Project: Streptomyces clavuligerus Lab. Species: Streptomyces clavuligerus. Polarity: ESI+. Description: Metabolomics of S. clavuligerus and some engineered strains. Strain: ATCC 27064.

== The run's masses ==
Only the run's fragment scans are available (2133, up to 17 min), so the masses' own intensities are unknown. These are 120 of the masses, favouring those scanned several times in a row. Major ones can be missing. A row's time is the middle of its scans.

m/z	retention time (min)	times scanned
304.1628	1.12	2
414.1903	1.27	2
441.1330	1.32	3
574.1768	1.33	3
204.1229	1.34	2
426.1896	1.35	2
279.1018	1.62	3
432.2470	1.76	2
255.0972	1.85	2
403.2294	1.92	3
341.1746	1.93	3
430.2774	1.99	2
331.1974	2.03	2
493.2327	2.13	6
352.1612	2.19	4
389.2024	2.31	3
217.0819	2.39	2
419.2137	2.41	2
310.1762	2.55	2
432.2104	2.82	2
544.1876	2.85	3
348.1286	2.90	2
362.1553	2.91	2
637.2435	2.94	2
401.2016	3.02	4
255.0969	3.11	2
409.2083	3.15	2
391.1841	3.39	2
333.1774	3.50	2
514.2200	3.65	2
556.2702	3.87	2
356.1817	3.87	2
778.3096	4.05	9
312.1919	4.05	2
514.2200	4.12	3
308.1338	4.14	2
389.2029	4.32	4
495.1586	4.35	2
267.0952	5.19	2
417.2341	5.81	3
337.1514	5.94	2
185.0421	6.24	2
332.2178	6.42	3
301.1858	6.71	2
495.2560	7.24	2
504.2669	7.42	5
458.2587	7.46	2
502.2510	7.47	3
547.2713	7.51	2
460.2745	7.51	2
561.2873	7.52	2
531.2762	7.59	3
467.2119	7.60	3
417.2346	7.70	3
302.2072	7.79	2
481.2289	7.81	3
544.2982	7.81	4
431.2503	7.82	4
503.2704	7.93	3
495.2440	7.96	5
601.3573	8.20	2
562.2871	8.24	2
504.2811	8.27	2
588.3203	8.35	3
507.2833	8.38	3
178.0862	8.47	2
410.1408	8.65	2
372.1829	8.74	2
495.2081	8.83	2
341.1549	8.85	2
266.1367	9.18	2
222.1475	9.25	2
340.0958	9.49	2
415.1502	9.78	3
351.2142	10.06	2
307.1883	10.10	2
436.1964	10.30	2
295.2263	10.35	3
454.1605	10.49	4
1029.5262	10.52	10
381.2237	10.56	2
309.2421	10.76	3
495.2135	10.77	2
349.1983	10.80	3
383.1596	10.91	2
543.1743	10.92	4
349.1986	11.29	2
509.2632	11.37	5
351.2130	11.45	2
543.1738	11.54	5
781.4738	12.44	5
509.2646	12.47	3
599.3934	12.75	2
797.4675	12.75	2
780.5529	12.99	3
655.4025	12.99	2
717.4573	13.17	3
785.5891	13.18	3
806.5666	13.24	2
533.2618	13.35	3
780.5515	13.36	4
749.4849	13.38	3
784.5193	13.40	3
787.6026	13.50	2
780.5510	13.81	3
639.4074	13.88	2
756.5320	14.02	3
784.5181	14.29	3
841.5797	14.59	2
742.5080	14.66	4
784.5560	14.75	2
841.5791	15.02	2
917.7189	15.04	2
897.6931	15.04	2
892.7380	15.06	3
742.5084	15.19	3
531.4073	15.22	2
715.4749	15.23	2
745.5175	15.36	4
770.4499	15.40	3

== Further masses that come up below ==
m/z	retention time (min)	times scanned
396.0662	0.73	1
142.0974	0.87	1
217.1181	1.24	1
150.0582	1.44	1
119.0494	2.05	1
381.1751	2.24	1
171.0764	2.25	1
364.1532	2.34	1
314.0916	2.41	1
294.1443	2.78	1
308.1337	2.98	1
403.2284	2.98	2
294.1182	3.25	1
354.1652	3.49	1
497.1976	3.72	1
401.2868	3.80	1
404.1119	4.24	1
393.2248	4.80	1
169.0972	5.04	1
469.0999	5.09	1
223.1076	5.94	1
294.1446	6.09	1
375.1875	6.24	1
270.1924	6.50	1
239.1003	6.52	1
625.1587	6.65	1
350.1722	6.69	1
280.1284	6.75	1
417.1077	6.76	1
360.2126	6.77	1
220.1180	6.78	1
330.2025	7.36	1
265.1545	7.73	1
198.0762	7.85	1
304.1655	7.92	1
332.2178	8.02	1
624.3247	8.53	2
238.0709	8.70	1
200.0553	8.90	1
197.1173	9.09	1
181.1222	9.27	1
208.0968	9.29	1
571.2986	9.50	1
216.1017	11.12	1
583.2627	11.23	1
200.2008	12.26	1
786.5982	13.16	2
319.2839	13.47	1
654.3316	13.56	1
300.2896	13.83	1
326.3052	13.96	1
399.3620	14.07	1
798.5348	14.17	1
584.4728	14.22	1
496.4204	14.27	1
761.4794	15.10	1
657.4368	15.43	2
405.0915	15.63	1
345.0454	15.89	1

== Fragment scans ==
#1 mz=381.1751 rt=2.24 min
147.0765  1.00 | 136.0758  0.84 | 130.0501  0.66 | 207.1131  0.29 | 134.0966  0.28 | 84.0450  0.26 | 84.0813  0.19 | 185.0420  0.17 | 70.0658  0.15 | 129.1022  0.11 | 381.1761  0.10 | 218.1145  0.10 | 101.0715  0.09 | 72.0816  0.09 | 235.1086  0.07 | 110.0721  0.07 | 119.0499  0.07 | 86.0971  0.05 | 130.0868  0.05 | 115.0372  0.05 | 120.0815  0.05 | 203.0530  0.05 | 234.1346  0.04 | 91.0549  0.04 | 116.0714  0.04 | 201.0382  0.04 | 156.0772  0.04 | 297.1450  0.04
Tentatively Tyr-Ala-Gln, CC(NC(=O)C(N)Cc1ccc(O)cc1)C(=O)NC(CCC(N)=O)C(=O)O or a related isomer (C17H24N4O6, [M+H]+). Confidence 0.58.
Fragment ions: 70.0658 C4H8N+ | 72.0816 C4H10N+ | 84.0450 C4H6NO+ | 84.0813 C5H10N+ | 86.0971 C5H12N+ | 91.0549 C7H7+ | 101.0715 C4H9N2O+ | 110.0721 C5H8N3+ | 119.0499 C8H7O+ | 120.0815 C8H10N+ | 129.1022 C6H13N2O+ | 130.0501 C5H8NO3+ | 130.0868 C6H12NO2+ | 134.0966 C9H12N+ | 136.0758 C8H10NO+ | 147.0765 C5H11N2O3+ | 207.1131 C11H15N2O2+ | 218.1145 C8H16N3O4+ | 234.1346 C10H20NO5+ | 235.1086 C12H15N2O3+ | 381.1761 C17H25N4O6+ precursor

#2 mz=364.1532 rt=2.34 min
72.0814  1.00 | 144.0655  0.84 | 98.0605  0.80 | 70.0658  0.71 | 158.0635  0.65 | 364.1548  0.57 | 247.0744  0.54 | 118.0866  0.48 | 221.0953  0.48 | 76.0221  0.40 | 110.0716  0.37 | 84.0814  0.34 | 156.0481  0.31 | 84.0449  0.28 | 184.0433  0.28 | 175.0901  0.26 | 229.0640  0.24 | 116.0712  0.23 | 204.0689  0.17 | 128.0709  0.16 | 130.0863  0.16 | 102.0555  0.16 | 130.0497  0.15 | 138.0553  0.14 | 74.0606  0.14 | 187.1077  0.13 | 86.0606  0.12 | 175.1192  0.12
Tentatively Acv tripeptide, CC(C)C(NC(=O)C(CS)NC(=O)CCCC(N)C(=O)O)C(=O)O or a related isomer (C14H25N3O6S, [M+H]+). Confidence 0.62. Likely class: Carboxylic acids and derivatives.
Fragment ions: 70.0658 C4H8N+ | 72.0814 C4H10N+ | 74.0606 C3H8NO+ | 76.0221 C2H6NS+ | 84.0449 C4H6NO+ | 84.0814 C5H10N+ | 86.0606 C4H8NO+ | 98.0605 C5H8NO+ | 102.0555 C4H8NO2+ | 110.0716 C5H8N3+ | 116.0712 C5H10NO2+ | 118.0866 C5H12NO2+ | 128.0709 C6H10NO2+ | 130.0497 C5H8NO3+ | 130.0863 C6H12NO2+ | 138.0553 C7H8NO2+ | 144.0655 C6H10NO3+ | 156.0481 C7H10NOS+ | 158.0635 C7H12NOS+ | 175.0901 C7H15N2OS+ | 184.0433 C8H10NO2S+ | 187.1077 C8H15N2O3+ | 204.0689 C8H14NO3S+ | 221.0953 C8H17N2O3S+ | 229.0640 C9H13N2O3S+ | 247.0744 C9H15N2O4S+ | 364.1548 C14H26N3O6S+ precursor

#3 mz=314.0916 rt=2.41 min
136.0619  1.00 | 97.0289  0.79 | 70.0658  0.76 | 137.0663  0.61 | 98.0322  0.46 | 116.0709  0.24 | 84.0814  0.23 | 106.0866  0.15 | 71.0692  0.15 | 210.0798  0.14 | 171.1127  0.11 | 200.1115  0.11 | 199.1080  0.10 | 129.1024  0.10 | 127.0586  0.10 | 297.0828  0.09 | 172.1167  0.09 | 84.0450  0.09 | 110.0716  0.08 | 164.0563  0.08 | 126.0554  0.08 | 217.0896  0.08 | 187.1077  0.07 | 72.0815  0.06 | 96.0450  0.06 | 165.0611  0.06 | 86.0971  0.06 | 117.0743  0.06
Tentatively 5'-Deoxy-5'-(methylsulfinyl)adenosine, C[S+]([O-])CC1OC(n2cnc3c(N)ncnc32)C(O)C1O or a related isomer (C11H15N5O4S, [M+H]+). Confidence 0.66. Likely class: 5'-deoxyribonucleosides. This scan alone may not settle the call.
Possible structures for C11H15N5O4S [M+H]+ (probability): 5'-Deoxy-5'-(methylsulfinyl)adenosine, C[S+]([O-])CC1OC(n2cnc3c(N)ncnc32)C(O)C1O: 0.29 | none of these: 0.71
Fragment ions: 70.0658 C4H8N+ | 72.0815 C4H10N+ | 84.0450 C4H6NO+ | 84.0814 C5H10N+ | 86.0971 C5H12N+ | 96.0450 C5H6NO+ | 97.0289 C5H5O2+ | 106.0866 C4H12NO2+ | 110.0716 C5H8N3+ | 116.0709 C5H10NO2+ | 126.0554 C6H8NO2+ | 127.0586 C7H11S+ | 129.1024 C6H13N2O+ | 136.0619 C5H6N5+ | 164.0563 C6H6N5O+ | 171.1127 C8H15N2O2+ | 187.1077 C8H15N2O3+ | 199.1080 C9H15N2O3+

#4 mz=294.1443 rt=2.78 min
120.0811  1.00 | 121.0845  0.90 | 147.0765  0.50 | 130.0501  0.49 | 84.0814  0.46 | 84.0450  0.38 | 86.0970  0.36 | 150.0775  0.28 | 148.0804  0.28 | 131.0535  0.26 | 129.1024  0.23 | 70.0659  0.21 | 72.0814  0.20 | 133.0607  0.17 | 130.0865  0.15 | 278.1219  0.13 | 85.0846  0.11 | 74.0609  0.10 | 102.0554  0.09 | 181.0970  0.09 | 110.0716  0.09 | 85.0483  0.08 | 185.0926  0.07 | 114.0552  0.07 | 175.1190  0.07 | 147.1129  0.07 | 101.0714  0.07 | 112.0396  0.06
Likely Phe-Gln, NC(=O)CCC(NC(=O)C(N)Cc1ccccc1)C(=O)O or a close isomer (C14H19N3O4, [M+H]+). Confidence 0.70. Likely class: Carboxylic acids and derivatives.
Fragment ions: 70.0659 C4H8N+ | 72.0814 C4H10N+ | 74.0609 C3H8NO+ | 84.0450 C4H6NO+ | 84.0814 C5H10N+ | 86.0970 C5H12N+ | 101.0714 C4H9N2O+ | 102.0554 C4H8NO2+ | 110.0716 C5H8N3+ | 112.0396 C5H6NO2+ | 114.0552 C5H8NO2+ | 120.0811 C8H10N+ | 129.1024 C6H13N2O+ | 130.0501 C5H8NO3+ | 130.0865 C6H12NO2+ | 133.0607 C4H9N2O3+ | 147.0765 C5H11N2O3+ | 147.1129 C6H15N2O2+ | 181.0970 C9H13N2O2+ | 185.0926 C8H13N2O3+

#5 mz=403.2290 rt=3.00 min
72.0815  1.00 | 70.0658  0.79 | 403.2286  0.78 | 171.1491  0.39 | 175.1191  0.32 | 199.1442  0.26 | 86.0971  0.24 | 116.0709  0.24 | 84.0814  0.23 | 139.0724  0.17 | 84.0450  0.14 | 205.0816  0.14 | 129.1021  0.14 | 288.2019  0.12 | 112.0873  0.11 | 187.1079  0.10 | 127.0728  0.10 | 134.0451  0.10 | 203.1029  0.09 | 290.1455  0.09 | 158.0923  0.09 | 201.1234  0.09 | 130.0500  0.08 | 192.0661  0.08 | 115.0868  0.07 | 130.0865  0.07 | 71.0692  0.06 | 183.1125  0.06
Tentatively leucylaspartylarginine, CC(C)CC(N)C(=O)NC(CC(=O)O)C(=O)NC(CCCN=C(N)N)C(=O)O or a related isomer (C16H30N6O6, [M+H]+). Confidence 0.51. Likely class: Polypeptides.
Fragment ions: 70.0658 C4H8N+ | 72.0815 C4H10N+ | 84.0450 C4H6NO+ | 84.0814 C5H10N+ | 86.0971 C5H12N+ | 112.0873 C5H10N3+ | 115.0868 C5H11N2O+ | 116.0709 C5H10NO2+ | 129.1021 C6H13N2O+ | 130.0500 C5H8NO3+ | 130.0865 C6H12NO2+ | 134.0451 C4H8NO4+ | 158.0923 C6H12N3O2+ | 171.1491 C9H19N2O+ | 175.1191 C6H15N4O2+ | 183.1125 C9H15N2O2+ | 187.1079 C8H15N2O3+ | 192.0661 C10H10NO3+ | 199.1442 C10H19N2O2+ | 201.1234 C9H17N2O3+ | 203.1029 C8H15N2O4+ | 205.0816 C7H13N2O5+ | 290.1455 C10H20N5O5+ | 403.2286 C16H31N6O6+ precursor

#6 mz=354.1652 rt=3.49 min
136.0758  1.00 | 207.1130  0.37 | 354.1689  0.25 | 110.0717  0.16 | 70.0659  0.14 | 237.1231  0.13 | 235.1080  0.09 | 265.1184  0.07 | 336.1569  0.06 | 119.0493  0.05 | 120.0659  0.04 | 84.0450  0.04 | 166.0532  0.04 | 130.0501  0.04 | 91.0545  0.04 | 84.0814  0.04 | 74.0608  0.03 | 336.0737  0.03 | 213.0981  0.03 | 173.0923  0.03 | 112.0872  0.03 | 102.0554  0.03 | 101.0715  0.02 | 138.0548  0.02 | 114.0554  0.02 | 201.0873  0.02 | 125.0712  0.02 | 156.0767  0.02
Tentatively Tyr-Ala-Thr, CC(NC(=O)C(N)Cc1ccc(O)cc1)C(=O)NC(C(=O)O)C(C)O or a related isomer (C16H23N3O6, [M+H]+). Confidence 0.50.
Fragment ions: 70.0659 C4H8N+ | 84.0450 C4H6NO+ | 110.0717 C5H8N3+ | 119.0493 C8H7O+ | 120.0659 C4H10NO3+ | 136.0758 C8H10NO+ | 207.1130 C11H15N2O2+ | 235.1080 C12H15N2O3+ | 237.1231 C12H17N2O3+ | 265.1184 C13H17N2O4+ (C3H7NO2 lost) | 336.1569 C16H22N3O5+ (H2O lost) | 354.1689 C16H24N3O6+ precursor

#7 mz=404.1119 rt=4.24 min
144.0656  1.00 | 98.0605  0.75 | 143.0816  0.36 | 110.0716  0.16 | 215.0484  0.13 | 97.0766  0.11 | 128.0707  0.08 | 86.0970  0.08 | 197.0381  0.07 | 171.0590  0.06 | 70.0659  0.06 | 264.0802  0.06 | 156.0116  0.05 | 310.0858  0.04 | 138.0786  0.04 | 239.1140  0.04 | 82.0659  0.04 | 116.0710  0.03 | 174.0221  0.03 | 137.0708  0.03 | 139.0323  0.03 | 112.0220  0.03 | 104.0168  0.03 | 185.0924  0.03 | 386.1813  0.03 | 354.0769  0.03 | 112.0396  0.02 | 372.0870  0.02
Tentatively COC1(NC(=O)CCCC(N)C(=O)O)C(=O)N2C(C(=O)O)=C(CO)CSC21 or a related isomer (C15H21N3O8S, [M+H]+). Confidence 0.51.
Possible structures for C15H21N3O8S [M+H]+ (probability): COC1(NC(=O)CCCC(N)C(=O)O)C(=O)N2C(C(=O)O)=C(CO)CSC21: 0.27 | none of these: 0.73
Fragment ions: 70.0659 C4H8N+ | 86.0970 C5H12N+ | 97.0766 C5H9N2+ | 98.0605 C5H8NO+ | 110.0716 C5H8N3+ | 128.0707 C6H10NO2+ | 143.0816 C6H11N2O2+ | 144.0656 C6H10NO3+ | 156.0116 C6H6NO2S+ | 171.0590 C7H11N2OS+ | 197.0381 C8H9N2O2S+ | 215.0484 C8H11N2O3S+ | 264.0802 C12H14N3O2S+

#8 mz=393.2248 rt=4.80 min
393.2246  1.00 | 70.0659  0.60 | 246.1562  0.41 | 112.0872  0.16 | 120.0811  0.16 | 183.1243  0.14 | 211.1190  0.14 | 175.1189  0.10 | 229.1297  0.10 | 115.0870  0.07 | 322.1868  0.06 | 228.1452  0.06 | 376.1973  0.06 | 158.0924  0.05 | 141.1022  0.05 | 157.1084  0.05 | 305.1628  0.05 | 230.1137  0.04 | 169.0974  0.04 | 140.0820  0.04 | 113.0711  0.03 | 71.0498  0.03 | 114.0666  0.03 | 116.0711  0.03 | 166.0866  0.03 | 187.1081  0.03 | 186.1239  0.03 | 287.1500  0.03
Tentatively Ala-Arg-Phe, CC(N)C(=O)NC(CCCN=C(N)N)C(=O)NC(Cc1ccccc1)C(=O)O or a related isomer (C18H28N6O4, [M+H]+). Confidence 0.67. Likely class: Polypeptides.
Fragment ions: 70.0659 C4H8N+ | 71.0498 C4H7O+ | 112.0872 C5H10N3+ | 113.0711 C5H9N2O+ | 114.0666 C4H8N3O+ | 115.0870 C5H11N2O+ | 116.0711 C5H10NO2+ | 120.0811 C8H10N+ | 140.0820 C6H10N3O+ | 141.1022 C7H13N2O+ | 157.1084 C6H13N4O+ | 158.0924 C6H12N3O2+ | 166.0866 C9H12NO2+ | 169.0974 C8H13N2O2+ | 175.1189 C6H15N4O2+ | 183.1243 C8H15N4O+ | 186.1239 C8H16N3O2+ | 187.1081 C8H15N2O3+ | 211.1190 C9H15N4O2+ | 228.1452 C9H18N5O2+ | 229.1297 C9H17N4O3+ | 230.1137 C9H16N3O4+ | 246.1562 C9H20N5O3+ | 287.1500 C15H19N4O2+ | 393.2246 C18H29N6O4+ precursor

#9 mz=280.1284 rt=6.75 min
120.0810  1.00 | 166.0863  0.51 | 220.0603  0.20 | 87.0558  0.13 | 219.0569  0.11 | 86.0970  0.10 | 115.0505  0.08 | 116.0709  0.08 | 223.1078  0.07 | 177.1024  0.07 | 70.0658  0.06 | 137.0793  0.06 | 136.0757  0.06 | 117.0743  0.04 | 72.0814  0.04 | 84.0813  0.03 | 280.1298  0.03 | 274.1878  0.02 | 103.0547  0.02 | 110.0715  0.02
Likely Gly-Gly-Phe, NCC(=O)NCC(=O)NC(Cc1ccccc1)C(=O)O or a close isomer (C13H17N3O4, [M+H]+). Confidence 0.72. Likely class: Carboxylic acids and derivatives.
Fragment ions: 70.0658 C4H8N+ | 86.0970 C5H12N+ | 87.0558 C3H7N2O+ | 115.0505 C4H7N2O2+ | 116.0709 C5H10NO2+ | 120.0810 C8H10N+ | 136.0757 C8H10NO+ | 166.0863 C9H12NO2+ | 177.1024 C10H13N2O+ | 220.0603 C11H10NO4+ (C2H8N2 lost) | 223.1078 C11H15N2O3+ (C2H3NO lost) | 280.1298 C13H18N3O4+ precursor

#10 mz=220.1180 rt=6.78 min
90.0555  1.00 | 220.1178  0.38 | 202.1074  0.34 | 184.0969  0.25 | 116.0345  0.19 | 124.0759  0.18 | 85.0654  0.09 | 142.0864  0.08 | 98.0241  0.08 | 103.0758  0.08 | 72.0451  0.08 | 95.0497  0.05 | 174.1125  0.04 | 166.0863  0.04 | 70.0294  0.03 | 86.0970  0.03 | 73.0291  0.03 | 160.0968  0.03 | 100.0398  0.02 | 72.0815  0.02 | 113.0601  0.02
C9H17NO5, seen as [M+H]+. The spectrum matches pantothenic acid, CC(C)(CO)C(O)C(=O)NCCC(=O)O (MSI level 2). Class: Organic oxygen compounds > Organooxygen compounds.
Fragment ions: 70.0294 C3H4NO+ | 72.0451 C3H6NO+ | 73.0291 C3H5O2+ | 85.0654 C5H9O+ | 86.0970 C5H12N+ | 90.0555 C3H8NO2+ | 95.0497 C6H7O+ | 98.0241 C4H4NO2+ | 100.0398 C4H6NO2+ | 103.0758 C5H11O2+ (*C(O)C(C)(C)CO) | 113.0601 C6H9O2+ | 116.0345 C4H6NO3+ (*C(=O)NCCC(=O)O) | 124.0759 C7H10NO+ | 142.0864 C7H12NO2+ (C2H6O3 lost) | 160.0968 C7H14NO3+ (*CNC(=O)C(O)C(C)(C)CO) | 166.0863 C9H12NO2+ (3 H2O lost) | 174.1125 C8H16NO3+ (CH2O2 lost) | 184.0969 C9H14NO3+ (2 H2O lost) | 202.1074 C9H16NO4+ (H2O lost) | 220.1178 C9H18NO5+ precursor

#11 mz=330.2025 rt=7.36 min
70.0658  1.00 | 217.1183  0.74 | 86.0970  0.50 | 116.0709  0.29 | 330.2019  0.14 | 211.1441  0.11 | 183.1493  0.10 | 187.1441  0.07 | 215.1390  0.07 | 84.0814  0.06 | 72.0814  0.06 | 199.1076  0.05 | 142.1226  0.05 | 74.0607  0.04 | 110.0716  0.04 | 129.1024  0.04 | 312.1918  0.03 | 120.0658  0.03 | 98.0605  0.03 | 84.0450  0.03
Tentatively Ile-Pro-Thr, CCC(C)C(N)C(=O)N1CCCC1C(=O)NC(C(=O)O)C(C)O or a related isomer (C15H27N3O5, [M+H]+). Confidence 0.61. Likely class: Carboxylic acids and derivatives.
Fragment ions: 70.0658 C4H8N+ | 72.0814 C4H10N+ | 74.0607 C3H8NO+ | 84.0814 C5H10N+ | 86.0970 C5H12N+ | 116.0709 C5H10NO2+ | 142.1226 C8H16NO+ | 183.1493 C10H19N2O+ | 187.1441 C9H19N2O2+ | 199.1076 C9H15N2O3+ | 211.1441 C11H19N2O2+ | 215.1390 C10H19N2O3+ | 217.1183 C9H17N2O4+ | 330.2019 C15H28N3O5+ precursor

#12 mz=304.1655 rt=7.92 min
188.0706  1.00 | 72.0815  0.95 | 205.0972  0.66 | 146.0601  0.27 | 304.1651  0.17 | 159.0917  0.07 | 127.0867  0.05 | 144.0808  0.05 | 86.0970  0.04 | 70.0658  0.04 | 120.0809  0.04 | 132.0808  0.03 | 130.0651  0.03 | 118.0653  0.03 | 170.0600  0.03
[M+H]+, C16H21N3O3, CC(C)C(N)C(=O)NC(Cc1c[nH]c2ccccc12)C(=O)O, Val-trp [level 2]. Class: Carboxylic acids and derivatives.
Fragment ions: 70.0658 C4H8N+ | 72.0815 C4H10N+ valine immonium | 86.0970 C5H12N+ | 120.0809 C8H10N+ | 127.0867 C6H11N2O+ | 130.0651 C9H8N+ indolylmethyl (quinolinium) | 132.0808 C9H10N+ (*Cc1c[nH]c2ccccc12) | 144.0808 C10H10N+ | 146.0601 C9H8NO+ | 159.0917 C10H11N2+ tryptophan immonium | 170.0600 C11H8NO+ | 188.0706 C11H10NO2+ (*C(Cc1c[nH]c2ccccc12)C(=O)O) | 205.0972 C11H13N2O2+ (*NC(Cc1c[nH]c2ccccc12)C(=O)O) | 304.1651 C16H22N3O3+ precursor

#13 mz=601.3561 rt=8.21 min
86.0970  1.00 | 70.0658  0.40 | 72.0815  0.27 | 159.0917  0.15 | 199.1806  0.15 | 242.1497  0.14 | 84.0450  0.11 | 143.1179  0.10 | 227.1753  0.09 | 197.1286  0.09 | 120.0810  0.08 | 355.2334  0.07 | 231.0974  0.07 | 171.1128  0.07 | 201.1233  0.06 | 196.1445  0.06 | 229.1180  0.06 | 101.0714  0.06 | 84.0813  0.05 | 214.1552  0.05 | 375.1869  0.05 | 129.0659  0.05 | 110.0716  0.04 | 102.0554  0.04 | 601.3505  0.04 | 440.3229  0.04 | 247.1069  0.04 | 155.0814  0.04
Tentatively deferrioxamine E, O=C1CCC(O)=NCCCCCN(O)C(=O)CCC(O)=NCCCCCN(O)C(=O)CCC(O)=NCCCCCN1O (C27H48N6O9, [M+H]+). This scan alone may not settle the call. Confidence 0.51.
Possible structures for C27H48N6O9 [M+H]+ (probability): deferrioxamine E, O=C1CCC(O)=NCCCCCN(O)C(=O)CCC(O)=NCCCCCN(O)C(=O)CCC(O)=NCCCCCN1O: 0.51 | none of these: 0.49
Fragment ions: 70.0658 C4H8N+ | 72.0815 C4H10N+ | 84.0450 C4H6NO+ | 84.0813 C5H10N+ | 86.0970 C5H12N+ | 101.0714 C4H9N2O+ | 102.0554 C4H8NO2+ | 110.0716 C5H8N3+ | 120.0810 C8H10N+ | 129.0659 C5H9N2O2+ | 143.1179 C7H15N2O+ | 159.0917 C10H11N2+ | 171.1128 C8H15N2O2+ | 196.1445 C10H18N3O+ | 197.1286 C10H17N2O2+ | 199.1806 C11H23N2O+ | 201.1233 C9H17N2O3+ | 214.1552 C10H20N3O2+ | 227.1753 C12H23N2O2+ | 229.1180 C10H17N2O4+ | 231.0974 C9H15N2O5+ | 242.1497 C11H20N3O3+ | 355.2334 C16H35O8+ | 601.3505 C27H49N6O9+ precursor

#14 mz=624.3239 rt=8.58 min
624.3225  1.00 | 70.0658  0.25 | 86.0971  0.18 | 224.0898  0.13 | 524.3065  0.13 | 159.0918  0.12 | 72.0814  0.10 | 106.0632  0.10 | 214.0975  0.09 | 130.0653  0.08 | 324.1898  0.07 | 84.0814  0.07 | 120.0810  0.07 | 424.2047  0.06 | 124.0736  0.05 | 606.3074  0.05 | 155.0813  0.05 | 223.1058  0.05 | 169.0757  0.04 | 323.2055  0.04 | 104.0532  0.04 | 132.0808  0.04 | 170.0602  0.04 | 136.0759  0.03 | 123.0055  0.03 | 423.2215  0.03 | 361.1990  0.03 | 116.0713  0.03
Tentatively O=C1CCC(=O)N(O)CCCCCNC(=O)CCC(=O)N(O)CCCCCOC(=O)CCC(=O)N(O)CCCCCN1 or a related isomer (C27H47N5O10, [M+Na]+). Confidence 0.51.
Possible structures for C27H47N5O10 [M+Na]+ (probability): O=C1CCC(=O)N(O)CCCCCNC(=O)CCC(=O)N(O)CCCCCOC(=O)CCC(=O)N(O)CCCCCN1: 0.41 | none of these: 0.59
Fragment ions: 70.0658 C4H8N+ | 72.0814 C4H10N+ | 84.0814 C5H10N+ | 86.0971 C5H12N+ | 106.0632 C5H9NNa+ | 116.0713 C5H10NO2+ | 120.0810 C8H10N+ | 123.0055 C4H4NaO3+ | 124.0736 C5H11NNaO+ | 130.0653 C9H8N+ | 132.0808 C9H10N+ | 136.0759 C8H10NO+ | 155.0813 C7H11N2O2+ | 159.0918 C10H11N2+ | 169.0757 C11H9N2+ | 170.0602 C11H8NO+ | 214.0975 C12H12N3O+ | 223.1058 C9H16N2NaO3+ | 224.0898 C9H15NNaO4+ | 323.2055 C14H28N4NaO3+ | 324.1898 C14H27N3NaO4+ | 361.1990 C19H30NaO5+ | 424.2047 C15H30N5O9+ | 524.3065 C23H43N5NaO7+ | 624.3225 C27H47N5NaO10+ precursor

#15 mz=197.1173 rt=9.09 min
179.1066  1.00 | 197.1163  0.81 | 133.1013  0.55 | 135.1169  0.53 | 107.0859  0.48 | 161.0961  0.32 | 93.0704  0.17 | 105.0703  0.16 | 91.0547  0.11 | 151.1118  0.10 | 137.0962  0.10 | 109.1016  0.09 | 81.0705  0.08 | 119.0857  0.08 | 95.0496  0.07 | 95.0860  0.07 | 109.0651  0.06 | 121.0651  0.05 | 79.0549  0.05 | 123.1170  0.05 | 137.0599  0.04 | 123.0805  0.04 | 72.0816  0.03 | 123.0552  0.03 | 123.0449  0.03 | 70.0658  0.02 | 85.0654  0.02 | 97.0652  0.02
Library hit: Loliolide; C11H16O3; [M+H]+; CC1(C)CC(O)CC2(C)OC(=O)C=C12. (Benzofurans).
Fragment ions: 79.0549 C6H7+ | 81.0705 C6H9+ | 91.0547 C7H7+ | 93.0704 C7H9+ | 95.0496 C6H7O+ | 95.0860 C7H11+ | 105.0703 C8H9+ (C3H8O3 lost) | 107.0859 C8H11+ (C3H6O3 lost) | 109.0651 C7H9O+ (C4H8O2 lost) | 109.1016 C8H13+ (C3H4O3 lost) | 119.0857 C9H11+ (C2H6O3 lost) | 121.0651 C8H9O+ (C3H8O2 lost) | 123.0449 C7H7O2+ (C4H10O lost) | 123.0805 C8H11O+ (C3H6O2 lost) | 123.1170 C9H15+ (C2H2O3 lost) | 133.1013 C10H13+ (CH2O2 + H2O lost) | 135.1169 C10H15+ (CH2O3 lost) | 137.0599 C8H9O2+ (C3H8O lost) | 137.0962 C9H13O+ (C2H4O2 lost) | 151.1118 C10H15O+ (CH2O2 lost) | 161.0961 C11H13O+ (2 H2O lost) | 179.1066 C11H15O2+ (H2O lost) | 197.1163 C11H17O3+ precursor

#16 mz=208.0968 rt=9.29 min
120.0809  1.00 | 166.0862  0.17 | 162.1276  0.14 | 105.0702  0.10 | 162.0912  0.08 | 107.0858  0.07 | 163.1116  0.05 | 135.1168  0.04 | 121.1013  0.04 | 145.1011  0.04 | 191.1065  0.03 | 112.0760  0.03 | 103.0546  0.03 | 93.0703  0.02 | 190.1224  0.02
Tentative: N-acetylphenylalanine (C11H13NO3, [M+H]+), CC(=O)NC(Cc1ccccc1)C(=O)O, or a close isomer. (Organic acids and derivatives > Carboxylic acids and derivatives).
Fragment ions: 103.0546 C8H7+ | 120.0809 C8H10N+ (C3H4O3 lost) | 162.0912 C10H12NO+ (CH2O2 lost) | 166.0862 C9H12NO2+ (C2H2O lost)

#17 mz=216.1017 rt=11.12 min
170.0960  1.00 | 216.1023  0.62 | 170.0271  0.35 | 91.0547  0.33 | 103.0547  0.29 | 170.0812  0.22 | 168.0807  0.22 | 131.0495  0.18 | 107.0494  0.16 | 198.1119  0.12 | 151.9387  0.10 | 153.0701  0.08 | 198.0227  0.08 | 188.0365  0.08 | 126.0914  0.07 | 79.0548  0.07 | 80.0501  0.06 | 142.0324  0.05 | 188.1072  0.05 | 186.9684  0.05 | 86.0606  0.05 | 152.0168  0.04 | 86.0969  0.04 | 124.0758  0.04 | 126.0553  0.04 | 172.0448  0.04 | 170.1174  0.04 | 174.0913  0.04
Tentatively 3-phenyl-2-pyrrolylpropanoic acid, O=C(O)C(Cc1ccccc1)n1cccc1 (C13H13NO2, [M+H]+). Confidence 0.65. Likely class: Phenylpropanoic acids.
Possible structures for C13H13NO2 [M+H]+ (probability): 3-phenyl-2-pyrrolylpropanoic acid, O=C(O)C(Cc1ccccc1)n1cccc1: 0.65 | [2-phenyl-2-(1H-pyrrol-3-yl)ethyl] formate, O=COCC(c1ccccc1)c1cc[nH]c1: 0.03 | none of these: 0.32
Fragment ions: 79.0548 C6H7+ | 80.0501 C5H6N+ | 86.0606 C4H8NO+ | 91.0547 C7H7+ | 103.0547 C8H7+ | 107.0494 C7H7O+ | 124.0758 C7H10NO+ (C6H4O lost) | 131.0495 C9H7O+ (C4H7NO lost) | 153.0701 C12H9+ (CH5NO2 lost) | 168.0807 C12H10N+ (CH4O2 lost) | 170.0960 C12H12N+ (CH2O2 lost) | 188.1072 C12H14NO+ (CO lost) | 216.1023 C13H14NO2+ precursor

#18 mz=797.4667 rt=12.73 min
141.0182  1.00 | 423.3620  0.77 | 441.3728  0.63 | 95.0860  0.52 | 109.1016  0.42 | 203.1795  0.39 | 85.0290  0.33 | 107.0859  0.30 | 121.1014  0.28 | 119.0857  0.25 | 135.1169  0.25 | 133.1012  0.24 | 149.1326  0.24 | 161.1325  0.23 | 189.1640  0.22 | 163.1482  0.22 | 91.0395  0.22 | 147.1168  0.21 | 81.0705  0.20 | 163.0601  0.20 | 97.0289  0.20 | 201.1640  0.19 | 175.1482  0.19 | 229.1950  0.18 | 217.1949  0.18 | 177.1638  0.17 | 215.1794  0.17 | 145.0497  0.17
Tentatively Soyasaponin III, CC1(C)CC(O)C2(C)CCC3(C)C(=CCC4C5(C)CCC(OC6OC(C(=O)O)C(O)C(O)C6OC6OC(CO)C(O)C(O)C6O)C(C)(CO)C5CCC43C)C2C1 or a related isomer (C42H68O14, [M+H]+). Confidence 0.52.
Possible structures for C42H68O14 [M+H]+ (probability): Soyasaponin III, CC1(C)CC(O)C2(C)CCC3(C)C(=CCC4C5(C)CCC(OC6OC(C(=O)O)C(O)C(O)C6OC6OC(CO)C(O)C(O)C6O)C(C)(CO)C5CCC43C)C2C1: 0.18 | none of these: 0.82
Fragment ions: 81.0705 C6H9+ | 85.0290 C4H5O2+ | 91.0395 C3H7O3+ | 95.0860 C7H11+ | 97.0289 C5H5O2+ | 107.0859 C8H11+ | 109.1016 C8H13+ | 119.0857 C9H11+ | 121.1014 C9H13+ | 133.1012 C10H13+ | 135.1169 C10H15+ | 141.0182 C6H5O4+ | 145.0497 C6H9O4+ | 147.1168 C11H15+ | 149.1326 C11H17+ | 161.1325 C12H17+ | 163.0601 C6H11O5+ | 163.1482 C12H19+ | 175.1482 C13H19+ | 177.1638 C13H21+ | 189.1640 C14H21+ | 201.1640 C15H21+ | 203.1795 C15H23+ | 215.1794 C16H23+ | 217.1949 C16H25+ | 229.1950 C17H25+ | 423.3620 C30H47O+ | 441.3728 C30H49O2+

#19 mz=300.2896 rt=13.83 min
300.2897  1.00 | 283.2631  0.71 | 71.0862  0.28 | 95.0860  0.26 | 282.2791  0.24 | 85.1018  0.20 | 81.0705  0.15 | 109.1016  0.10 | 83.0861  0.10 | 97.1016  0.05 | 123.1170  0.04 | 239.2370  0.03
Likely Palmitoylethanolamide, CCCCCCCCCCCCCCCC(=O)NCCO or a close isomer (C18H37NO2, [M+H]+). Confidence 0.76. Likely class: Organonitrogen compounds.
Fragment ions: 71.0862 C5H11+ | 81.0705 C6H9+ | 83.0861 C6H11+ | 85.1018 C6H13+ | 95.0860 C7H11+ | 97.1016 C7H13+ | 109.1016 C8H13+ | 123.1170 C9H15+ | 239.2370 C16H31O+ (C2H7NO lost) | 282.2791 C18H36NO+ (H2O lost) | 283.2631 C18H35O2+ (NH3 lost) | 300.2897 C18H38NO2+ precursor

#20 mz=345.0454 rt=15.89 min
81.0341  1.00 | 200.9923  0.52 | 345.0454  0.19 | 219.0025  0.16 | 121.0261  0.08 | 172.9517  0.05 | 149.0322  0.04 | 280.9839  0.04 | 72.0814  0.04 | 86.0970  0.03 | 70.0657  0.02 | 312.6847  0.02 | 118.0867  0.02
Neutral formula C10H15N2O8P ([M+Na]+); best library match Thymidine 5'-monophosphate, SMILES Cc1cn(C2CC(O)C(COP(=O)(O)O)O2)c(=O)[nH]c1=O. Belongs to Pyrimidine nucleotides.
Fragment ions: 81.0341 C5H5O+ | 121.0261 C5H6NaO2+ | 149.0322 C5H6N2NaO2+ | 200.9923 C5H7NaO5P+ | 345.0454 C10H15N2NaO8P+ precursor

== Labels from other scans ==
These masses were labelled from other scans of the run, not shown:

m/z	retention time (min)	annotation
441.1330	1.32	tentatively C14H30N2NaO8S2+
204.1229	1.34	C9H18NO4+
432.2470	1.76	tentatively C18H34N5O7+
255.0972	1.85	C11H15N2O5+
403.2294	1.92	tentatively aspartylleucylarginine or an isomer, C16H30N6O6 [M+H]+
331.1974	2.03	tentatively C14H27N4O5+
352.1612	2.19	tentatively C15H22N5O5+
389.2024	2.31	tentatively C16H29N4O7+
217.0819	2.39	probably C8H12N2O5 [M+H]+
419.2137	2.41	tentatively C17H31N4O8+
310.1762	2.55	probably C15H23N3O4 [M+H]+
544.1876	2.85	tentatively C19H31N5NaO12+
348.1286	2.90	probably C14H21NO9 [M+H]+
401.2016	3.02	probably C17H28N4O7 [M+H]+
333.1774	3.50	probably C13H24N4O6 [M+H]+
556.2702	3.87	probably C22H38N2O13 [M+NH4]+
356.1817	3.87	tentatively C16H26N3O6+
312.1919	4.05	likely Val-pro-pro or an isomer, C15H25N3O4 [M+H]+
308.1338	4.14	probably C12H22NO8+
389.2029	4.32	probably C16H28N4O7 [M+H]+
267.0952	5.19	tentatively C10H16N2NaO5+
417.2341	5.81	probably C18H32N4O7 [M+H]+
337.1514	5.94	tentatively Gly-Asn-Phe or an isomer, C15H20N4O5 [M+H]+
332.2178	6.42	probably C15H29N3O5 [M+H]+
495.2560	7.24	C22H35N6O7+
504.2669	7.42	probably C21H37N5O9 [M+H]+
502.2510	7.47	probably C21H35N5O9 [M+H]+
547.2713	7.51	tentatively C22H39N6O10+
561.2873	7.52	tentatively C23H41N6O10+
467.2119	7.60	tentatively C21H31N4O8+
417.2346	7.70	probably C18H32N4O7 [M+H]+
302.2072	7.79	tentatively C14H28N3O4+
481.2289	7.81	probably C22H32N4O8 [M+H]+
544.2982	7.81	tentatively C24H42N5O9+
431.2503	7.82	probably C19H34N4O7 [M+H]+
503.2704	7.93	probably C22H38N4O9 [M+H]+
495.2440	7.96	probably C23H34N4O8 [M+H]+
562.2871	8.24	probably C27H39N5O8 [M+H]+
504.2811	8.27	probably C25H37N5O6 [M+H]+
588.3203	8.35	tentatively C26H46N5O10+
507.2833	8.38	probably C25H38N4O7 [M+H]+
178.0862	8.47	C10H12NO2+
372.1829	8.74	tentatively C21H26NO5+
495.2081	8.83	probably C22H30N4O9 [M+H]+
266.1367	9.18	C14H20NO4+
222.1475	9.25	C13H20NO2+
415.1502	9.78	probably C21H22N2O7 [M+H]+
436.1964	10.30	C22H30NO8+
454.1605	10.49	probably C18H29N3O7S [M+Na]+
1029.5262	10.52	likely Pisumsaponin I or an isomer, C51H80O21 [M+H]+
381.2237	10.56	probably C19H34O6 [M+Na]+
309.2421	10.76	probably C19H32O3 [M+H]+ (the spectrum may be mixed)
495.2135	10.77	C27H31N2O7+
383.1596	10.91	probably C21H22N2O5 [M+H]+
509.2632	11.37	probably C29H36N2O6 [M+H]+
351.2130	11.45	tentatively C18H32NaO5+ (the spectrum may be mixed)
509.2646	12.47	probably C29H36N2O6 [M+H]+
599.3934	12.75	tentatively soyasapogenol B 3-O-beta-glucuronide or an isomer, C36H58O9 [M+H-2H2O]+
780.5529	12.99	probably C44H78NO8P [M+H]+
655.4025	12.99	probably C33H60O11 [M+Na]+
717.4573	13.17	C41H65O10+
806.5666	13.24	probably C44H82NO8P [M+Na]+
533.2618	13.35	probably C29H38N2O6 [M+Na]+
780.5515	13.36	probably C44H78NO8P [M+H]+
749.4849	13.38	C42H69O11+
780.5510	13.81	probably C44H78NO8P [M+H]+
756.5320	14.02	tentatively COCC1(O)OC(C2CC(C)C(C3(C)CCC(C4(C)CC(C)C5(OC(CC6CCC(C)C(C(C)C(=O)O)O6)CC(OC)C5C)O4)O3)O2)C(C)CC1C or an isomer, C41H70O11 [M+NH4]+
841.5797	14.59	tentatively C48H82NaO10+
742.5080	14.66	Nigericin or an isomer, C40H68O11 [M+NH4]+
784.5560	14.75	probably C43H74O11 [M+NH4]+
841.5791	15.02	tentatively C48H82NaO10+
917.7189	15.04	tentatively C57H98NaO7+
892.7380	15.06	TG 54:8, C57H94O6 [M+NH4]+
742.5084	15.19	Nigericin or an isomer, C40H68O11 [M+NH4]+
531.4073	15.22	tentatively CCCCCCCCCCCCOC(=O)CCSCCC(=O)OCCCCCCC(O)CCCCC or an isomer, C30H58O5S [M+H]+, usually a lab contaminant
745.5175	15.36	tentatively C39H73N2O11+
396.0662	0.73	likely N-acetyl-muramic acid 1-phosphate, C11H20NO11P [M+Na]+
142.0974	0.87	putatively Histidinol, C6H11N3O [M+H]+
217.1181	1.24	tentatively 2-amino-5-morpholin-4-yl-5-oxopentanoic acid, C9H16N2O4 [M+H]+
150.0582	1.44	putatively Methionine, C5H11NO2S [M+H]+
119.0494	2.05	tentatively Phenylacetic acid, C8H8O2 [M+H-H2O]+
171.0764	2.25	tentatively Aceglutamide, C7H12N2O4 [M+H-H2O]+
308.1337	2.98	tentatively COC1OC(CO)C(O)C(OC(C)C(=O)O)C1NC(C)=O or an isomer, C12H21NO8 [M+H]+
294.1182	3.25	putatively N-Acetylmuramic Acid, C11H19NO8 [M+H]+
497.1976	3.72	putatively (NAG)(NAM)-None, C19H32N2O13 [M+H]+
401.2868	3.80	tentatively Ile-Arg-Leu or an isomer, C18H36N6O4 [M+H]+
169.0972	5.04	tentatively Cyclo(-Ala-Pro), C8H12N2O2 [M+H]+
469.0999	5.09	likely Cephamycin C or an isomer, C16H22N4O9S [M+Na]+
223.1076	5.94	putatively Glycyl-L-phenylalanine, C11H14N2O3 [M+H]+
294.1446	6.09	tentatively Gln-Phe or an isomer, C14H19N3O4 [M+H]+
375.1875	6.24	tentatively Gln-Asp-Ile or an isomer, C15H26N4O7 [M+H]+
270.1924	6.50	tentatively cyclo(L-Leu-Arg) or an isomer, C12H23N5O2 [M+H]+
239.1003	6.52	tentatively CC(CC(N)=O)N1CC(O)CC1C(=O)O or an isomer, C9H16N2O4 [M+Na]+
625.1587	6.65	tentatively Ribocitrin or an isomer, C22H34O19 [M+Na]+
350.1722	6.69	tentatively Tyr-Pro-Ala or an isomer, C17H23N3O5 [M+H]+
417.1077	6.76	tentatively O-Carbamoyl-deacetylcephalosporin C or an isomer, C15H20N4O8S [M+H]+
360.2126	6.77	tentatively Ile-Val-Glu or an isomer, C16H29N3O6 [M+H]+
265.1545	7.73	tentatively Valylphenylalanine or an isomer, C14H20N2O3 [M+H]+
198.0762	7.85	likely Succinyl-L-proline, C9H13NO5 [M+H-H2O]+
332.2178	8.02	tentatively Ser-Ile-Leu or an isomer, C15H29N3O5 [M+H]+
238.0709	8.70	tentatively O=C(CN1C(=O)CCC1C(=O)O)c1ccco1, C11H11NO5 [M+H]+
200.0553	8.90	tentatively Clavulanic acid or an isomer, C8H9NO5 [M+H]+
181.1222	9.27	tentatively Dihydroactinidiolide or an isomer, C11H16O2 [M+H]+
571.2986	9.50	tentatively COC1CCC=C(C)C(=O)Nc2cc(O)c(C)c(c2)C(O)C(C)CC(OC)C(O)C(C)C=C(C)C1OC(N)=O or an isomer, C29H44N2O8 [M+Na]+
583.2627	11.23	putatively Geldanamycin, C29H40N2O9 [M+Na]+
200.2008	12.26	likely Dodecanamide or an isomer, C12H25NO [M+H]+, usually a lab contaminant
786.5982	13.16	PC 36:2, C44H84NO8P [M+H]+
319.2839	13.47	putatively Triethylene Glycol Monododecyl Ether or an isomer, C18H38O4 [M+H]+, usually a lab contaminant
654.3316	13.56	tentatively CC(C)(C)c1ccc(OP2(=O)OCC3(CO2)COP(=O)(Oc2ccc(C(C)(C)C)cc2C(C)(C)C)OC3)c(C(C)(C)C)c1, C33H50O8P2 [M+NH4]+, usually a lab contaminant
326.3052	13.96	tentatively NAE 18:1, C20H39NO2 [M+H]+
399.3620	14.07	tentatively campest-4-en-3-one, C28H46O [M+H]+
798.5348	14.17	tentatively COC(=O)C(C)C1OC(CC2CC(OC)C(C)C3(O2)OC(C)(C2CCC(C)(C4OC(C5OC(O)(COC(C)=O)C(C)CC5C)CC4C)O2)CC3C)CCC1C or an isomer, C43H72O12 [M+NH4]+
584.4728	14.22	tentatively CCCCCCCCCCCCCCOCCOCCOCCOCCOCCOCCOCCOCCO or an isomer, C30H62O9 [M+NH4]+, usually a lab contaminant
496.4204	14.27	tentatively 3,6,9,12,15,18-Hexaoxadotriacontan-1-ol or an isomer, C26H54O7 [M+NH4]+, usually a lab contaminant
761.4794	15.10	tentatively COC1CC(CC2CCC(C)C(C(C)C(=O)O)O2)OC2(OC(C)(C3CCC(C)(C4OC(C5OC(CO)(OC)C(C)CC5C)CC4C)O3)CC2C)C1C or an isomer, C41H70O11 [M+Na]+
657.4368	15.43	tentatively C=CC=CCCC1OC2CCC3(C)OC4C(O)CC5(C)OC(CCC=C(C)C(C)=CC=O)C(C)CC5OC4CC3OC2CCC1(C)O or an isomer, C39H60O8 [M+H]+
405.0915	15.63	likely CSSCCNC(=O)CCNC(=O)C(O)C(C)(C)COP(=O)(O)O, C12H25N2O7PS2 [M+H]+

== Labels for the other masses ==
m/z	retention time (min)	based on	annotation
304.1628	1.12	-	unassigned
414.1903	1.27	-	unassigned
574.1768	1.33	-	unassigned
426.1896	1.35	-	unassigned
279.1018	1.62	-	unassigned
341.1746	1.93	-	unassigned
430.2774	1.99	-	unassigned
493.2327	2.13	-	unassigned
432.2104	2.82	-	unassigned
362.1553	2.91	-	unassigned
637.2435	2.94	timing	probably [2M+Na]+ of the molecule that gives 308.1337 (tentatively COC1OC(CO)C(O)C(OC(C)C(=O)O)C1NC(C)=O or an isomer)
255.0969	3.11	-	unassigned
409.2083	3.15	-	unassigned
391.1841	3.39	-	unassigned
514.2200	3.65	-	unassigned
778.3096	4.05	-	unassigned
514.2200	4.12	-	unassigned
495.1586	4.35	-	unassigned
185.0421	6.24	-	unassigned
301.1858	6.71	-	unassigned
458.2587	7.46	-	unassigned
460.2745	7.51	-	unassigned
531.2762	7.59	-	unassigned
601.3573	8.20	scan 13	tentatively deferrioxamine E, C27H48N6O9 [M+H]+
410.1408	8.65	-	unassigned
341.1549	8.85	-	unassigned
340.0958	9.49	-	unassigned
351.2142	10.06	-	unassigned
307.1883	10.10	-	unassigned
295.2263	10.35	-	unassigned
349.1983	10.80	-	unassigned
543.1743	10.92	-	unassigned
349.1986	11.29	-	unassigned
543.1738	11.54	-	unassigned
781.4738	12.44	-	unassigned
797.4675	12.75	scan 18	tentatively Soyasaponin III or an isomer, C42H68O14 [M+H]+
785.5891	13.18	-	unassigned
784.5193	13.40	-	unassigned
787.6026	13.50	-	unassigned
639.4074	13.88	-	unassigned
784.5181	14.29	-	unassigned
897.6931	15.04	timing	probably [M+Na]+ of the molecule that gives 892.7380 (TG 54:8)
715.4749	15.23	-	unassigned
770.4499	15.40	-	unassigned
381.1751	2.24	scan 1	tentatively Tyr-Ala-Gln or an isomer, C17H24N4O6 [M+H]+
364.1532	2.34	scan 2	tentatively Acv tripeptide or an isomer, C14H25N3O6S [M+H]+
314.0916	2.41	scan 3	tentatively 5'-Deoxy-5'-(methylsulfinyl)adenosine or an isomer, C11H15N5O4S [M+H]+
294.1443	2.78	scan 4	likely Phe-Gln or an isomer, C14H19N3O4 [M+H]+
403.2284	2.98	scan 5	tentatively leucylaspartylarginine or an isomer, C16H30N6O6 [M+H]+
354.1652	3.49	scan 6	tentatively Tyr-Ala-Thr or an isomer, C16H23N3O6 [M+H]+
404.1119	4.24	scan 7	tentatively COC1(NC(=O)CCCC(N)C(=O)O)C(=O)N2C(C(=O)O)=C(CO)CSC21 or an isomer, C15H21N3O8S [M+H]+
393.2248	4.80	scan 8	tentatively Ala-Arg-Phe or an isomer, C18H28N6O4 [M+H]+
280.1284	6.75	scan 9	likely Gly-Gly-Phe or an isomer, C13H17N3O4 [M+H]+
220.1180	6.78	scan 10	putatively pantothenic acid, C9H17NO5 [M+H]+
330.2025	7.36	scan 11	tentatively Ile-Pro-Thr or an isomer, C15H27N3O5 [M+H]+
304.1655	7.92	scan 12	putatively Val-trp, C16H21N3O3 [M+H]+
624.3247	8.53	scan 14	tentatively O=C1CCC(=O)N(O)CCCCCNC(=O)CCC(=O)N(O)CCCCCOC(=O)CCC(=O)N(O)CCCCCN1 or an isomer, C27H47N5O10 [M+Na]+
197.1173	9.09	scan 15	putatively Loliolide, C11H16O3 [M+H]+
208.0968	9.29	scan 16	tentatively N-acetylphenylalanine or an isomer, C11H13NO3 [M+H]+
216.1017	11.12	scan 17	tentatively 3-phenyl-2-pyrrolylpropanoic acid, C13H13NO2 [M+H]+
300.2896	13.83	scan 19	likely Palmitoylethanolamide or an isomer, C18H37NO2 [M+H]+
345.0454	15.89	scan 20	putatively Thymidine 5'-monophosphate, C10H15N2O8P [M+Na]+

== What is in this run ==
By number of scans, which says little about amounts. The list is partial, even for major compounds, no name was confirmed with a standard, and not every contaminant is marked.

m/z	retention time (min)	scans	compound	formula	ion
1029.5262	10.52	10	likely Pisumsaponin I or an isomer	C51H80O21	[M+H]+
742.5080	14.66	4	Nigericin or an isomer	C40H68O11	[M+NH4]+
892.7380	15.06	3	TG 54:8	C57H94O6	[M+NH4]+
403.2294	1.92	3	tentatively aspartylleucylarginine or an isomer	C16H30N6O6	[M+H]+
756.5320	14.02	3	tentatively COCC1(O)OC(C2CC(C)C(C3(C)CCC(C4(C)CC(C)C5(OC(CC6CCC(C)C(C(C)C(=O)O)O6)CC(OC)C5C)O4)O3)O2)C(C)CC1C or an isomer	C41H70O11	[M+NH4]+
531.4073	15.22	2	tentatively CCCCCCCCCCCCOC(=O)CCSCCC(=O)OCCCCCCC(O)CCCCC or an isomer, usually a lab contaminant	C30H58O5S	[M+H]+
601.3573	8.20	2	tentatively deferrioxamine E	C27H48N6O9	[M+H]+
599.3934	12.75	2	tentatively soyasapogenol B 3-O-beta-glucuronide or an isomer	C36H58O9	[M+H-2H2O]+
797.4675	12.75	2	tentatively Soyasaponin III or an isomer	C42H68O14	[M+H]+
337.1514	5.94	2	tentatively Gly-Asn-Phe or an isomer	C15H20N4O5	[M+H]+
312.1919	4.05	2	likely Val-pro-pro or an isomer	C15H25N3O4	[M+H]+
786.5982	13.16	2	PC 36:2	C44H84NO8P	[M+H]+
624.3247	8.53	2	tentatively O=C1CCC(=O)N(O)CCCCCNC(=O)CCC(=O)N(O)CCCCCOC(=O)CCC(=O)N(O)CCCCCN1 or an isomer	C27H47N5O10	[M+Na]+
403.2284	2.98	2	tentatively leucylaspartylarginine or an isomer	C16H30N6O6	[M+H]+
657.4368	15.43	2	tentatively C=CC=CCCC1OC2CCC3(C)OC4C(O)CC5(C)OC(CCC=C(C)C(C)=CC=O)C(C)CC5OC4CC3OC2CCC1(C)O or an isomer	C39H60O8	[M+H]+
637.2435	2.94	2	tentatively COC1OC(CO)C(O)C(OC(C)C(=O)O)C1NC(C)=O or an isomer	C12H21NO8	probably [2M+Na]+
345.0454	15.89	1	putatively Thymidine 5'-monophosphate	C10H15N2O8P	[M+Na]+
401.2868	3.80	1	tentatively Ile-Arg-Leu or an isomer	C18H36N6O4	[M+H]+
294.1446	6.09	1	tentatively Gln-Phe or an isomer	C14H19N3O4	[M+H]+
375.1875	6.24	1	tentatively Gln-Asp-Ile or an isomer	C15H26N4O7	[M+H]+
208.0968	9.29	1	tentatively N-acetylphenylalanine or an isomer	C11H13NO3	[M+H]+
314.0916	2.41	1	tentatively 5'-Deoxy-5'-(methylsulfinyl)adenosine or an isomer	C11H15N5O4S	[M+H]+
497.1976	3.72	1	putatively (NAG)(NAM)-None	C19H32N2O13	[M+H]+
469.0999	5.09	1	likely Cephamycin C or an isomer	C16H22N4O9S	[M+Na]+
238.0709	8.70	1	tentatively O=C(CN1C(=O)CCC1C(=O)O)c1ccco1	C11H11NO5	[M+H]+
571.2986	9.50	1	tentatively COC1CCC=C(C)C(=O)Nc2cc(O)c(C)c(c2)C(O)C(C)CC(OC)C(O)C(C)C=C(C)C1OC(N)=O or an isomer	C29H44N2O8	[M+Na]+
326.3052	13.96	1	tentatively NAE 18:1	C20H39NO2	[M+H]+
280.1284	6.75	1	likely Gly-Gly-Phe or an isomer	C13H17N3O4	[M+H]+
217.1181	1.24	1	tentatively 2-amino-5-morpholin-4-yl-5-oxopentanoic acid	C9H16N2O4	[M+H]+
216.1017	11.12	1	tentatively 3-phenyl-2-pyrrolylpropanoic acid	C13H13NO2	[M+H]+
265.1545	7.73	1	tentatively Valylphenylalanine or an isomer	C14H20N2O3	[M+H]+
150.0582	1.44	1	putatively Methionine	C5H11NO2S	[M+H]+
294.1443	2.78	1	likely Phe-Gln or an isomer	C14H19N3O4	[M+H]+
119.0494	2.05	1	tentatively Phenylacetic acid	C8H8O2	[M+H-H2O]+
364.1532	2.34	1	tentatively Acv tripeptide or an isomer	C14H25N3O6S	[M+H]+
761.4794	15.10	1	tentatively COC1CC(CC2CCC(C)C(C(C)C(=O)O)O2)OC2(OC(C)(C3CCC(C)(C4OC(C5OC(CO)(OC)C(C)CC5C)CC4C)O3)CC2C)C1C or an isomer	C41H70O11	[M+Na]+
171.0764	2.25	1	tentatively Aceglutamide	C7H12N2O4	[M+H-H2O]+
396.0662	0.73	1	likely N-acetyl-muramic acid 1-phosphate	C11H20NO11P	[M+Na]+
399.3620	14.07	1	tentatively campest-4-en-3-one	C28H46O	[M+H]+
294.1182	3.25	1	putatively N-Acetylmuramic Acid	C11H19NO8	[M+H]+
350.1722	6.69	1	tentatively Tyr-Pro-Ala or an isomer	C17H23N3O5	[M+H]+
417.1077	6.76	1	tentatively O-Carbamoyl-deacetylcephalosporin C or an isomer	C15H20N4O8S	[M+H]+
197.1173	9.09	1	putatively Loliolide	C11H16O3	[M+H]+
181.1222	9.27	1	tentatively Dihydroactinidiolide or an isomer	C11H16O2	[M+H]+
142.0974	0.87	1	putatively Histidinol	C6H11N3O	[M+H]+
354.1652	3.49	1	tentatively Tyr-Ala-Thr or an isomer	C16H23N3O6	[M+H]+
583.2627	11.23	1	putatively Geldanamycin	C29H40N2O9	[M+Na]+
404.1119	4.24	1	tentatively COC1(NC(=O)CCCC(N)C(=O)O)C(=O)N2C(C(=O)O)=C(CO)CSC21 or an isomer	C15H21N3O8S	[M+H]+
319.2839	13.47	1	putatively Triethylene Glycol Monododecyl Ether or an isomer, usually a lab contaminant	C18H38O4	[M+H]+
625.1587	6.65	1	tentatively Ribocitrin or an isomer	C22H34O19	[M+Na]+
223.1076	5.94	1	putatively Glycyl-L-phenylalanine	C11H14N2O3	[M+H]+
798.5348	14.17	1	tentatively COC(=O)C(C)C1OC(CC2CC(OC)C(C)C3(O2)OC(C)(C2CCC(C)(C4OC(C5OC(O)(COC(C)=O)C(C)CC5C)CC4C)O2)CC3C)CCC1C or an isomer	C43H72O12	[M+NH4]+
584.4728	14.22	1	tentatively CCCCCCCCCCCCCCOCCOCCOCCOCCOCCOCCOCCOCCO or an isomer, usually a lab contaminant	C30H62O9	[M+NH4]+
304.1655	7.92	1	putatively Val-trp	C16H21N3O3	[M+H]+
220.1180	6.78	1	putatively pantothenic acid	C9H17NO5	[M+H]+
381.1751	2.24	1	tentatively Tyr-Ala-Gln or an isomer	C17H24N4O6	[M+H]+
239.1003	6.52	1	tentatively CC(CC(N)=O)N1CC(O)CC1C(=O)O or an isomer	C9H16N2O4	[M+Na]+
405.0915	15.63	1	likely CSSCCNC(=O)CCNC(=O)C(O)C(C)(C)COP(=O)(O)O	C12H25N2O7PS2	[M+H]+
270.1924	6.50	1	tentatively cyclo(L-Leu-Arg) or an isomer	C12H23N5O2	[M+H]+
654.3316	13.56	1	tentatively CC(C)(C)c1ccc(OP2(=O)OCC3(CO2)COP(=O)(Oc2ccc(C(C)(C)C)cc2C(C)(C)C)OC3)c(C(C)(C)C)c1, usually a lab contaminant	C33H50O8P2	[M+NH4]+
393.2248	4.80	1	tentatively Ala-Arg-Phe or an isomer	C18H28N6O4	[M+H]+
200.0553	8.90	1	tentatively Clavulanic acid or an isomer	C8H9NO5	[M+H]+
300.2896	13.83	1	likely Palmitoylethanolamide or an isomer	C18H37NO2	[M+H]+
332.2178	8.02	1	tentatively Ser-Ile-Leu or an isomer	C15H29N3O5	[M+H]+
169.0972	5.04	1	tentatively Cyclo(-Ala-Pro)	C8H12N2O2	[M+H]+
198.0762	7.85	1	likely Succinyl-L-proline	C9H13NO5	[M+H-H2O]+
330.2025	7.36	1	tentatively Ile-Pro-Thr or an isomer	C15H27N3O5	[M+H]+
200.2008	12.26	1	likely Dodecanamide or an isomer, usually a lab contaminant	C12H25NO	[M+H]+
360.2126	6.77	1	tentatively Ile-Val-Glu or an isomer	C16H29N3O6	[M+H]+
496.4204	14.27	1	tentatively 3,6,9,12,15,18-Hexaoxadotriacontan-1-ol or an isomer, usually a lab contaminant	C26H54O7	[M+NH4]+